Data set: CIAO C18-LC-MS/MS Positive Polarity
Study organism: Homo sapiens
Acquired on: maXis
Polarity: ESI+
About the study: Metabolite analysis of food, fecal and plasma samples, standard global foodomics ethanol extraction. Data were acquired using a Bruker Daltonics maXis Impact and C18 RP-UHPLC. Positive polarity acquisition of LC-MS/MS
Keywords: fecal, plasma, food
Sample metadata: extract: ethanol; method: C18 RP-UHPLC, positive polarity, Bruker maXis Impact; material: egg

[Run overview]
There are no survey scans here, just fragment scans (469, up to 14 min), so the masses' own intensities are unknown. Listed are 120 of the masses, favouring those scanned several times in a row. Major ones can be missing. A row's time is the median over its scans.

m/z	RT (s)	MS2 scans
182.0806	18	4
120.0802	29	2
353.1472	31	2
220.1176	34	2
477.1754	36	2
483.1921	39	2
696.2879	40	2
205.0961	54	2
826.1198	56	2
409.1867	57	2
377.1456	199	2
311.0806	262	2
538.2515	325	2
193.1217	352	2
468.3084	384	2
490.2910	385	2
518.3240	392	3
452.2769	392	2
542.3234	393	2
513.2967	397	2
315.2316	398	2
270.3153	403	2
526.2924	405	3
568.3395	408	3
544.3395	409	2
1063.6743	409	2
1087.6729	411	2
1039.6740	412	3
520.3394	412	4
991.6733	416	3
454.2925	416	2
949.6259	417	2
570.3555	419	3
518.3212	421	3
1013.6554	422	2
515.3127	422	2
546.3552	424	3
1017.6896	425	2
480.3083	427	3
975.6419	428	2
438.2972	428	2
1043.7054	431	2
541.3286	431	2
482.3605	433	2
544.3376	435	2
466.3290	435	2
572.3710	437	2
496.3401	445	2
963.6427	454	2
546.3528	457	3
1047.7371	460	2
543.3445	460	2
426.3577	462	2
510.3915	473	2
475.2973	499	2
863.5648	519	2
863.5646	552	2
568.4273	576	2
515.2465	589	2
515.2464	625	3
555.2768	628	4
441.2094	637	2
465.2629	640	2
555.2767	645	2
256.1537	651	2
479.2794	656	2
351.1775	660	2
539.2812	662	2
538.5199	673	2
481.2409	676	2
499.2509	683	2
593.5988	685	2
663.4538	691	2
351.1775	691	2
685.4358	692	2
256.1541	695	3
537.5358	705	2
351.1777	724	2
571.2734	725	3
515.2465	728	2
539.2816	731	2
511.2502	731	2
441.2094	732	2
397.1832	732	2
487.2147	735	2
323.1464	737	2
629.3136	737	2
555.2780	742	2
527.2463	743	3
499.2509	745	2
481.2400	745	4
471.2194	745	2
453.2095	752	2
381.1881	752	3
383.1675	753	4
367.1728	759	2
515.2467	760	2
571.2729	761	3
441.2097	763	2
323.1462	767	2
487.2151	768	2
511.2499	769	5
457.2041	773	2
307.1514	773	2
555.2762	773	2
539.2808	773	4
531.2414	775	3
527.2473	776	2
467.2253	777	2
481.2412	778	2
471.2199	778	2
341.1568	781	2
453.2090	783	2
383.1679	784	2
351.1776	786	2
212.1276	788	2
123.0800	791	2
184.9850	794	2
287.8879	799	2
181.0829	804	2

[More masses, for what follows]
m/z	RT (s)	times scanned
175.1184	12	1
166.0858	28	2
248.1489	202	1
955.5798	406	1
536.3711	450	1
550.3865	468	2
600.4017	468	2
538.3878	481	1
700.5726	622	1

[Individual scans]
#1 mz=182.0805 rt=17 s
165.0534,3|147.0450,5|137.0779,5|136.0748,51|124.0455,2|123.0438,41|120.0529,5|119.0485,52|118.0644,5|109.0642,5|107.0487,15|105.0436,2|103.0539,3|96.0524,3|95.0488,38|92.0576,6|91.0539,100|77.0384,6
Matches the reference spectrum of Tyrosine. Formula C9H11NO3, ion [M+H]+, structure c1(O)ccc(CC(N)C(=O)O)cc1. Class: Organic acids and derivatives > Carboxylic acids and derivatives.
Peaks: 165.0534 = C9H9O3+; 136.0748 = C8H10NO+ tyrosine immonium; 119.0485 = C8H7O+; 118.0644 = C8H8N+; 109.0642 = C7H9O+; 107.0487 = C7H7O+ hydroxybenzyl; 103.0539 = C8H7+; 95.0488 = C6H7O+; 91.0539 = C7H7+ benzyl/tropylium; 77.0384 = C6H5+ phenyl

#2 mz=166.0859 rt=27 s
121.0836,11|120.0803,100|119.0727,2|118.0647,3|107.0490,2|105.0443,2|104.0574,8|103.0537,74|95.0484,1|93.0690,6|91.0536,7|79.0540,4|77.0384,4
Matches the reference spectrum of Phenylalanine. Formula C9H11NO2, ion [M+H]+, structure NC(Cc1ccccc1)C(=O)O. Compound class: Organic acids and derivatives > Carboxylic acids and derivatives.
Peaks: 120.0803 = C8H10N+ phenylalanine immonium; 118.0647 = C8H8N+; 107.0490 = C7H7O+; 103.0537 = C8H7+; 95.0484 = C6H7O+; 93.0690 = C7H9+; 91.0536 = C7H7+ benzyl/tropylium; 79.0540 = C6H7+

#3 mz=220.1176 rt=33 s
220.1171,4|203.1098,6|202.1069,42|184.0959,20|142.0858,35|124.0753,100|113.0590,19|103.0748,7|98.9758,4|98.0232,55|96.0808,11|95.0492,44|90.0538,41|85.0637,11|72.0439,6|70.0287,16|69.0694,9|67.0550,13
Formula C9H17NO5, ion [M+H]+. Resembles pantothenic acid (CC(C)(CO)C(O)C(=O)NCCC(=O)O) but not peak for peak; possibly an isomer. Belongs to Organic oxygen compounds / Organooxygen compounds.
Peaks: 220.1171 = C9H18NO5+ precursor; 202.1069 = C9H16NO4+; 184.0959 = C9H14NO3+; 142.0858 = C7H12NO2+; 124.0753 = C7H10NO+; 113.0590 = C6H9O2+; 103.0748 = C5H11O2+; 98.0232 = C4H4NO2+; 96.0808 = C6H10N+; 95.0492 = C6H7O+; 90.0538 = C3H8NO2+; 85.0637 = C5H9O+; 72.0439 = C3H6NO+; 70.0287 = C3H4NO+; 69.0694 = C5H9+; 67.0550 = C5H7+

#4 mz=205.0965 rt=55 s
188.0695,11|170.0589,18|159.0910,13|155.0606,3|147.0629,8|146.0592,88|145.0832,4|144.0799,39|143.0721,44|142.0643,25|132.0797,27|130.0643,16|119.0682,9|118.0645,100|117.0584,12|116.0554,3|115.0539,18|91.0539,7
[M+H]+, C11H12N2O2, NC(Cc1c[nH]c2ccccc12)C(=O)O, Tryptophan [level 2]. (Organoheterocyclic compounds > Indoles and derivatives).
Peaks: 188.0695 = C11H10NO2+; 170.0589 = C11H8NO+; 159.0910 = C10H11N2+ tryptophan immonium; 146.0592 = C9H8NO+; 144.0799 = C10H10N+; 143.0721 = C10H9N+•; 142.0643 = C10H8N+; 132.0797 = C9H10N+; 130.0643 = C9H8N+ indolylmethyl (quinolinium); 118.0645 = C8H8N+; 115.0539 = C9H7+; 91.0539 = C7H7+

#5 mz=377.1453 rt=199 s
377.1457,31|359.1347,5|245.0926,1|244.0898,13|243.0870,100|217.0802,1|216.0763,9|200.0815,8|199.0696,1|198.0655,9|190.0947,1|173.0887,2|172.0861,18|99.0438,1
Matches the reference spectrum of Riboflavin. Formula C17H20N4O6, ion [M+H]+, structure Cc1cc2nc3c(O)nc(=O)nc-3n(CC(O)C(O)C(O)CO)c2cc1C. Class: Organoheterocyclic compounds > Pteridines and derivatives.
Peaks: 377.1457 = C17H21N4O6+ precursor; 359.1347 = C17H19N4O5+; 243.0870 = C12H11N4O2+; 200.0815 = C11H10N3O+; 198.0655 = C11H8N3O+; 172.0861 = C10H10N3+; 99.0438 = C5H7O2+

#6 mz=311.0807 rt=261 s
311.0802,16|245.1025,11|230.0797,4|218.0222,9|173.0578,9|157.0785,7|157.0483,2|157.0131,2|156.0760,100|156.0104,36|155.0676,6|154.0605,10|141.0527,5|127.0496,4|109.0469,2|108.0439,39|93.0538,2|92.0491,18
Likely Sulfadimethoxine, COc1cc(NS(=O)(=O)c2ccc(N)cc2)nc(OC)n1 (C12H14N4O4S, [M+H]+). (p = 0.79). Likely class: Benzene and substituted derivatives.
Chance of each structure for C12H14N4O4S [M+H]+: Sulfadimethoxine, COc1cc(NS(=O)(=O)c2ccc(N)cc2)nc(OC)n1 0.79; sulphamoprine, COc1cc(OC)nc(NS(=O)(=O)c2ccc(N)cc2)n1 0.09; Sulfadoxine, COc1ncnc(NS(=O)(=O)c2ccc(N)cc2)c1OC 0.05; none of these 0.07
Peaks: 311.0802 = C12H15N4O4S+ precursor; 245.1025 = C12H13N4O2+; 218.0222 = C6H8N3O4S+; 156.0760 = C6H10N3O2+; 156.0104 = C6H6NO2S+; 154.0605 = C6H8N3O2+; 108.0439 = C6H6NO+; 92.0491 = C6H6N+

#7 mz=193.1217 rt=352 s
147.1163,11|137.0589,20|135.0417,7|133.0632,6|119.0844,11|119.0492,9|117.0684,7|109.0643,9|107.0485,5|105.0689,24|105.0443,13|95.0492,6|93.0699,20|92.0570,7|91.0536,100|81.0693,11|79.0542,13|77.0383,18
Tentatively Senkyunolide A, CCCCC1OC(=O)C2=C1CCC=C2 (C12H16O2, [M+H]+). (p = 0.57).
Chance of each structure for C12H16O2 [M+H]+: Senkyunolide A, CCCCC1OC(=O)C2=C1CCC=C2 0.57; 3-butan-2-yl-4,5-dihydro-3H-2-benzofuran-1-one, CCC(C)C1OC(=O)C2=C1CCC=C2 0.05; none of these 0.38
Peaks: 147.1163 = C11H15+; 119.0844 = C9H11+; 119.0492 = C8H7O+; 109.0643 = C7H9O+; 107.0485 = C7H7O+; 105.0689 = C8H9+; 95.0492 = C6H7O+; 93.0699 = C7H9+; 91.0536 = C7H7+; 81.0693 = C6H9+; 79.0542 = C6H7+; 77.0383 = C6H5+

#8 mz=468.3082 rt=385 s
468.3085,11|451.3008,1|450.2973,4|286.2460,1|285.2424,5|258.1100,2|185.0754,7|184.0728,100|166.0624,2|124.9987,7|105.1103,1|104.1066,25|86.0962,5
Lipid: LPC 14:0 (C22H46NO7P, [M+H]+). Branching and the place of the chain on the backbone are not determined.
Peaks: 468.3085 = C22H47NO7P+ precursor; 285.2424 = C17H33O3+; 184.0728 = C5H15NO4P+; 124.9987 = C2H6O4P+; 104.1066 = C5H14NO+; 86.0962 = C5H12N+

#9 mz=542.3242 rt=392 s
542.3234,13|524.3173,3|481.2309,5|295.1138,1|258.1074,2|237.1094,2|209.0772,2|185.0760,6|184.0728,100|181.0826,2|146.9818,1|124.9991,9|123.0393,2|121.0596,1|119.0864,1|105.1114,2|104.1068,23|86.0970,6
[M+H]+ of LPC 20:5, C28H48NO7P (rule-based lipid annotation).
Peaks: 542.3234 = C28H49NO7P+ precursor; 184.0728 = C5H15NO4P+; 124.9991 = C2H6O4P+; 104.1068 = C5H14NO+; 86.0970 = C5H12N+

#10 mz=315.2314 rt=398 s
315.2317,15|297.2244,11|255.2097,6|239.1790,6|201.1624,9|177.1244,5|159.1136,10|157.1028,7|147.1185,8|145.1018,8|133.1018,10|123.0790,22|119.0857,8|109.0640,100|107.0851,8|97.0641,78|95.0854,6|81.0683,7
Tentatively progesterone, CC(=O)C1CCC2C3CCC4=CC(=O)CCC4(C)C3CCC12C (C21H30O2, [M+H]+). (p = 0.53). Likely class: Steroids and steroid derivatives.
Chance of each structure for C21H30O2 [M+H]+: progesterone, CC(=O)C1CCC2C3CCC4=CC(=O)CCC4(C)C3CCC12C 0.53; CC(=O)C1CCC2C1CCC1(C)C2CCC2=CC(=O)CCC21C 0.16; CC(=O)C1CCC2C3CCC4=CC(=O)CCC4C3(C)CCC12C 0.06; CC(=O)C1CCC2C3CCC4=CCC(=O)CC4(C)C3CCC12C 0.04; none of these 0.21
Peaks: 315.2317 = C21H31O2+ precursor; 255.2097 = C19H27+; 239.1790 = C18H23+; 201.1624 = C15H21+; 123.0790 = C8H11O+; 119.0857 = C9H11+; 109.0640 = C7H9O+; 107.0851 = C8H11+; 97.0641 = C6H9O+; 95.0854 = C7H11+

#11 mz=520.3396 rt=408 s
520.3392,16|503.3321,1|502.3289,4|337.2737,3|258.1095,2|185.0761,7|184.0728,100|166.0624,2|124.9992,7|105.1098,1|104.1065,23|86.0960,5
Fragments are those of a lysophosphatidylcholine. Mass fits LPC 18:2, C26H50NO7P, as [M+H]+.
Peaks: 520.3392 = C26H51NO7P+ precursor; 502.3289 = C26H49NO6P+; 184.0728 = C5H15NO4P+; 124.9992 = C2H6O4P+; 104.1065 = C5H14NO+; 86.0960 = C5H12N+

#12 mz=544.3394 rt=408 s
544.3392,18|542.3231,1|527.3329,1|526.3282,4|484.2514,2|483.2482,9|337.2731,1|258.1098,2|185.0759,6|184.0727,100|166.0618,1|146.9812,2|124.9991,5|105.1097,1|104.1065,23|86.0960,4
Lipid: LPC 20:4 (C28H50NO7P, [M+H]+).
Peaks: 544.3392 = C28H51NO7P+ precursor; 526.3282 = C28H49NO6P+; 184.0727 = C5H15NO4P+; 124.9991 = C2H6O4P+; 104.1065 = C5H14NO+

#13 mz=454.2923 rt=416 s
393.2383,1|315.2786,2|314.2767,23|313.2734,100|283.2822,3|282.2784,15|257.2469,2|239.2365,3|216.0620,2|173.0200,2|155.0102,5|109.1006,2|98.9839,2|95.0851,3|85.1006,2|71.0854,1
[M+H]+ of LPE 16:0, C21H44NO7P (rule-based lipid annotation).
Peaks: 313.2734 = C19H37O3+; 282.2784 = C18H36NO+; 155.0102 = C3H8O5P+

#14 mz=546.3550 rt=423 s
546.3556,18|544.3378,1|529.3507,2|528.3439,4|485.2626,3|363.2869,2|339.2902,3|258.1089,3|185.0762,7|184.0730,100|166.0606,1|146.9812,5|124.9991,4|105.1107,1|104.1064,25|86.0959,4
Likely the lipid LPC 20:3 (C28H52NO7P, [M+H]+). (p = 0.73).
Peaks: 546.3556 = C28H53NO7P+ precursor; 528.3439 = C28H51NO6P+; 184.0730 = C5H15NO4P+; 124.9991 = C2H6O4P+; 104.1064 = C5H14NO+; 86.0959 = C5H12N+

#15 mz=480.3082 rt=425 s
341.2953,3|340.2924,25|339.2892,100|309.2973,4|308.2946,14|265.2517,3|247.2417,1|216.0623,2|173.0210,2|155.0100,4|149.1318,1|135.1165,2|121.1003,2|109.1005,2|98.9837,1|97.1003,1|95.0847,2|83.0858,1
Fragments are those of a lysophosphatidylethanolamine. Mass fits LPE 18:1, C23H46NO7P, as [M+H]+.
Peaks: 339.2892 = C21H39O3+; 308.2946 = C20H38NO+; 155.0100 = C3H8O5P+

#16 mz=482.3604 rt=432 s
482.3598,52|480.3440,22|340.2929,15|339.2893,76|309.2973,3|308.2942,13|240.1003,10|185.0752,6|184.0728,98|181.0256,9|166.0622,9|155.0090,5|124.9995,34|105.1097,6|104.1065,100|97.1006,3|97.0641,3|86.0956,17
Tentative: LPC O-16:0 (C24H52NO6P, [M+H]+). Belongs to ether lysophosphatidylcholine.
Peaks: 482.3598 = C24H53NO6P+ precursor; 184.0728 = C5H15NO4P+; 166.0622 = C5H13NO3P+; 124.9995 = C2H6O4P+; 104.1065 = C5H14NO+; 86.0956 = C5H12N+

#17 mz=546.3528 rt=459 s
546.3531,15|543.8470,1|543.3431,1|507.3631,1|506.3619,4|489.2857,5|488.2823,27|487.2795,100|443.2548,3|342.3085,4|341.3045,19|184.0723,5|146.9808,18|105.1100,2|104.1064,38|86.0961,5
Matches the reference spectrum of LPC 18:0: C26H54NO7P, ion [M+Na]+. Belongs to lysophosphatidylcholine.
Peaks: 487.2795 = C23H45NaO7P+; 341.3045 = C21H41O3+; 146.9808 = C2H5NaO4P+; 104.1064 = C5H14NO+; 86.0961 = C5H12N+

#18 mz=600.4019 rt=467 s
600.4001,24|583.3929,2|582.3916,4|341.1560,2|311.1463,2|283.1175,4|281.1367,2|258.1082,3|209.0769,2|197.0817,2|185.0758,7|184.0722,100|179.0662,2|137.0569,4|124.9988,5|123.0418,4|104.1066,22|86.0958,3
Lipid: LPC 24:4 (C32H58NO7P, [M+H]+).
Peaks: 600.4001 = C32H59NO7P+ precursor; 582.3916 = C32H57NO6P+; 184.0722 = C5H15NO4P+; 124.9988 = C2H6O4P+; 104.1066 = C5H14NO+

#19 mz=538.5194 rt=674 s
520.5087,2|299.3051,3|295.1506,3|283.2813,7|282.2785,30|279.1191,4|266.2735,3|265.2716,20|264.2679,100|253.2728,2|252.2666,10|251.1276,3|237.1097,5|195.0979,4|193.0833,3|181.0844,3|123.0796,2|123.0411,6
Lipid: Cer 18:1;O2/16:0 (C34H67NO3, [M+H]+). Double-bond positions are not determined.
Peaks: 282.2785 = C18H36NO+; 264.2679 = C18H34N+; 252.2666 = C17H34N+

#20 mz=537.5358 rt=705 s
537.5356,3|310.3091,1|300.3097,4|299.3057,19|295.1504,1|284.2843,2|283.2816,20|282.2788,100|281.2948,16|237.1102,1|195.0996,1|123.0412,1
[M+H]+ of C34H68N2O2; a weak lead is N-[2-(hexadecanoylamino)ethyl]hexadecanamide, CCCCCCCCCCCCCCCC(=O)NCCNC(=O)CCCCCCCCCCCCCCC or something close to it. (p = 0.68). Likely class: Fatty Acyls.
Peaks: 537.5356 = C34H69N2O2+ precursor; 299.3057 = C18H39N2O+; 282.2788 = C18H36NO+; 281.2948 = C18H37N2+

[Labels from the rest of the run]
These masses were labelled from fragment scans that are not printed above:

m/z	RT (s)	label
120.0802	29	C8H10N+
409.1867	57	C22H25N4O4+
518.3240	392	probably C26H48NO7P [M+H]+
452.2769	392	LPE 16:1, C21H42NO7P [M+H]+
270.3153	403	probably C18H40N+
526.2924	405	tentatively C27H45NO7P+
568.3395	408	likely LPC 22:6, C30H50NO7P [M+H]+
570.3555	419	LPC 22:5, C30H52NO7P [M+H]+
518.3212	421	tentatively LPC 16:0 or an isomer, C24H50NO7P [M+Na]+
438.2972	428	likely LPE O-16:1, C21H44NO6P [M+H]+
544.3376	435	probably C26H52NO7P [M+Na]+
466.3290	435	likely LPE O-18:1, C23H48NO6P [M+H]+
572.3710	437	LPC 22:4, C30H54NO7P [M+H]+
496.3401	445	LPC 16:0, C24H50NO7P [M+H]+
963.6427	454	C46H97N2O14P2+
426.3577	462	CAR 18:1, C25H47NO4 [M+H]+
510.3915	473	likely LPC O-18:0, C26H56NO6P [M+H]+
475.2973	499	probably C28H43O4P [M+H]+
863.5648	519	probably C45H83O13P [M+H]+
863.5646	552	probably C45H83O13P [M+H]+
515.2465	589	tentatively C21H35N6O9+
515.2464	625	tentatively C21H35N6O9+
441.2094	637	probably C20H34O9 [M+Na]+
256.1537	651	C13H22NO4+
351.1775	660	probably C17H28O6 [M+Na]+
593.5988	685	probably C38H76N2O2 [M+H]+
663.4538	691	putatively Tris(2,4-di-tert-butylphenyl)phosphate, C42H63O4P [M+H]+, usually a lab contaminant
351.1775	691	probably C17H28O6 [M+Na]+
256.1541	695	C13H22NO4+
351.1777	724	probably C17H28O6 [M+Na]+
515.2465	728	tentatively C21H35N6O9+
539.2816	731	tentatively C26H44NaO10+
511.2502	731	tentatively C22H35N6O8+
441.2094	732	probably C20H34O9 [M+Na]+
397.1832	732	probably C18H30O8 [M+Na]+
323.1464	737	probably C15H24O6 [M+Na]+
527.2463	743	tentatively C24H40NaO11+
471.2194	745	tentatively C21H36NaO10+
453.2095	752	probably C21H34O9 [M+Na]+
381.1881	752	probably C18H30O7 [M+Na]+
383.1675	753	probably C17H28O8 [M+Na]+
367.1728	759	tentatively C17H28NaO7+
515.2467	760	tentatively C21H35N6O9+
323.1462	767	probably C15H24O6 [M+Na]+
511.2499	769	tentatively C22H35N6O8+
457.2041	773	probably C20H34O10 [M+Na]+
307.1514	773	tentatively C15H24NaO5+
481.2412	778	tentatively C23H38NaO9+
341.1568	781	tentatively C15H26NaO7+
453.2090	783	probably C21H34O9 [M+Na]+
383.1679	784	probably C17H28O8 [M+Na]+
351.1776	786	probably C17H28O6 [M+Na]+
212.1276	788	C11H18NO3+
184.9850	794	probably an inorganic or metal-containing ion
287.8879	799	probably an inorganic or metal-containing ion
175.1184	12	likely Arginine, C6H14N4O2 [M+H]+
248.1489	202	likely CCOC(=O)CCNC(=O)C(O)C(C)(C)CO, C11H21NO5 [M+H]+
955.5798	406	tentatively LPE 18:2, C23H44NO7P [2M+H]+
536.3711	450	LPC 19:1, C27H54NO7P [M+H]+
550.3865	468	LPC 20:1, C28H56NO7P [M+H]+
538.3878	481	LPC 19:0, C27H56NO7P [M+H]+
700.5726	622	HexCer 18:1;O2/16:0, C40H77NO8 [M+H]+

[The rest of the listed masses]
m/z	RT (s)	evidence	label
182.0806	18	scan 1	putatively Tyrosine, C9H11NO3 [M+H]+
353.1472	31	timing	probably [2M+Na]+ of the molecule that gives 166.0858 (putatively Phenylalanine)
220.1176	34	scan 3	tentatively pantothenic acid or an isomer, C9H17NO5 [M+H]+
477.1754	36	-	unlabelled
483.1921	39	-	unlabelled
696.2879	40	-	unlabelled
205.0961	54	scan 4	putatively Tryptophan, C11H12N2O2 [M+H]+
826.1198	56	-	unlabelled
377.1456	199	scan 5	putatively Riboflavin, C17H20N4O6 [M+H]+
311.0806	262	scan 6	likely Sulfadimethoxine, C12H14N4O4S [M+H]+, often an added standard
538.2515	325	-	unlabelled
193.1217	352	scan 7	tentatively Senkyunolide A, C12H16O2 [M+H]+
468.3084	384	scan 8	LPC 14:0, C22H46NO7P [M+H]+
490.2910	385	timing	probably [M+Na]+ of the molecule that gives 468.3084 (LPC 14:0)
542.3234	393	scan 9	LPC 20:5, C28H48NO7P [M+H]+
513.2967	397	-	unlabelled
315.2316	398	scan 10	tentatively progesterone, C21H30O2 [M+H]+
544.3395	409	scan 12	LPC 20:4, C28H50NO7P [M+H]+
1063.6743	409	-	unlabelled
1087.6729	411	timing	probably [2M+H]+ of the molecule that gives 544.3395 (LPC 20:4)
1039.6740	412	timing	probably [2M+H]+ of the molecule that gives 520.3394 (LPC 18:2)
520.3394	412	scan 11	LPC 18:2, C26H50NO7P [M+H]+
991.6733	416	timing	probably [2M+H]+ of the molecule that gives 518.3212 (tentatively LPC 16:0 or an isomer)
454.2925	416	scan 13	LPE 16:0, C21H44NO7P [M+H]+
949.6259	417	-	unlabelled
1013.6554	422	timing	probably [2M+Na]+ of the molecule that gives 518.3212 (tentatively LPC 16:0 or an isomer)
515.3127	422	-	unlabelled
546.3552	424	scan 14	likely LPC 20:3, C28H52NO7P [M+H]+
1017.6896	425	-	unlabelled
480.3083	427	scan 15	LPE 18:1, C23H46NO7P [M+H]+
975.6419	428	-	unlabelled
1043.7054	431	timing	probably [2M+H]+ of the molecule that gives 544.3376 (C26H52NO7P)
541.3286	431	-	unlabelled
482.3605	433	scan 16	tentatively LPC O-16:0 or an isomer, C24H52NO6P [M+H]+
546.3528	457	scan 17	putatively LPC 18:0, C26H54NO7P [M+Na]+
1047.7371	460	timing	probably [2M+H]+ of the molecule that gives 546.3528 (putatively LPC 18:0)
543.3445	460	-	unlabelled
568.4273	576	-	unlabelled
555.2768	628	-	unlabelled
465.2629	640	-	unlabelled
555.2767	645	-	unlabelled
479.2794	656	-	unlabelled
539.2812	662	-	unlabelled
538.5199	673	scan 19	Cer 18:1;O2/16:0, C34H67NO3 [M+H]+
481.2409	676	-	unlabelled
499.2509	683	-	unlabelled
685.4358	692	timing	probably [M+Na]+ of the molecule that gives 663.4538 (putatively Tris(2,4-di-tert-butylphenyl)phosphate), usually a lab contaminant
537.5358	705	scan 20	tentatively N-[2-(hexadecanoylamino)ethyl]hexadecanamide or an isomer, C34H68N2O2 [M+H]+, usually a lab contaminant
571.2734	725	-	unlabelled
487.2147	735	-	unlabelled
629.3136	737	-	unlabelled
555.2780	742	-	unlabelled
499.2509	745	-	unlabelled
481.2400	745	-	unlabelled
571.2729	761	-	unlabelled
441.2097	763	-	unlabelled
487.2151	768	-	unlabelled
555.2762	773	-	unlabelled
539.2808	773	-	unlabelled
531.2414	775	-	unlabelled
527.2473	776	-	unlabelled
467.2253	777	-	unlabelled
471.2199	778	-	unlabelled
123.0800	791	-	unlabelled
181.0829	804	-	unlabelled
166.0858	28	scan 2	putatively Phenylalanine, C9H11NO2 [M+H]+
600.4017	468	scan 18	LPC 24:4, C32H58NO7P [M+H]+

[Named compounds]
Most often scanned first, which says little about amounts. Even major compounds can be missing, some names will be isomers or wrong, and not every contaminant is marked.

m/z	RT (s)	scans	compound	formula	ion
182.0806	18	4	putatively Tyrosine	C9H11NO3	[M+H]+
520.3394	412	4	LPC 18:2	C26H50NO7P	[M+H]+
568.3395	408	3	likely LPC 22:6	C30H50NO7P	[M+H]+
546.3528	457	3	putatively LPC 18:0	C26H54NO7P	[M+Na]+
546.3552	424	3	likely LPC 20:3	C28H52NO7P	[M+H]+
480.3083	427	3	LPE 18:1	C23H46NO7P	[M+H]+
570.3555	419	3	LPC 22:5	C30H52NO7P	[M+H]+
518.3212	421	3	tentatively LPC 16:0 or an isomer	C24H50NO7P	[M+Na]+
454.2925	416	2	LPE 16:0	C21H44NO7P	[M+H]+
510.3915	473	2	likely LPC O-18:0	C26H56NO6P	[M+H]+
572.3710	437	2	LPC 22:4	C30H54NO7P	[M+H]+
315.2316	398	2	tentatively progesterone	C21H30O2	[M+H]+
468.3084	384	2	LPC 14:0	C22H46NO7P	[M+H]+
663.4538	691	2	putatively Tris(2,4-di-tert-butylphenyl)phosphate, usually a lab contaminant	C42H63O4P	[M+H]+
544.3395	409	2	LPC 20:4	C28H50NO7P	[M+H]+
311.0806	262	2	likely Sulfadimethoxine, often an added standard	C12H14N4O4S	[M+H]+
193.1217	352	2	tentatively Senkyunolide A	C12H16O2	[M+H]+
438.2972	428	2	likely LPE O-16:1	C21H44NO6P	[M+H]+
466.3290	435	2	likely LPE O-18:1	C23H48NO6P	[M+H]+
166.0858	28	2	putatively Phenylalanine	C9H11NO2	[M+H]+
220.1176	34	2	tentatively pantothenic acid or an isomer	C9H17NO5	[M+H]+
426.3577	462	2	CAR 18:1	C25H47NO4	[M+H]+
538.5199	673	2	Cer 18:1;O2/16:0	C34H67NO3	[M+H]+
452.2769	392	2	LPE 16:1	C21H42NO7P	[M+H]+
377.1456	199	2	putatively Riboflavin	C17H20N4O6	[M+H]+
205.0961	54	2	putatively Tryptophan	C11H12N2O2	[M+H]+
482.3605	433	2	tentatively LPC O-16:0 or an isomer	C24H52NO6P	[M+H]+
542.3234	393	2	LPC 20:5	C28H48NO7P	[M+H]+
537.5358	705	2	tentatively N-[2-(hexadecanoylamino)ethyl]hexadecanamide or an isomer, usually a lab contaminant	C34H68N2O2	[M+H]+
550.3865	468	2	LPC 20:1	C28H56NO7P	[M+H]+
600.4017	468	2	LPC 24:4	C32H58NO7P	[M+H]+
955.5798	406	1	tentatively LPE 18:2	C23H44NO7P	[2M+H]+
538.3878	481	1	LPC 19:0	C27H56NO7P	[M+H]+
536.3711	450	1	LPC 19:1	C27H54NO7P	[M+H]+
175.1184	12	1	likely Arginine	C6H14N4O2	[M+H]+
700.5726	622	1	HexCer 18:1;O2/16:0	C40H77NO8	[M+H]+
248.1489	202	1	likely CCOC(=O)CCNC(=O)C(O)C(C)(C)CO	C11H21NO5	[M+H]+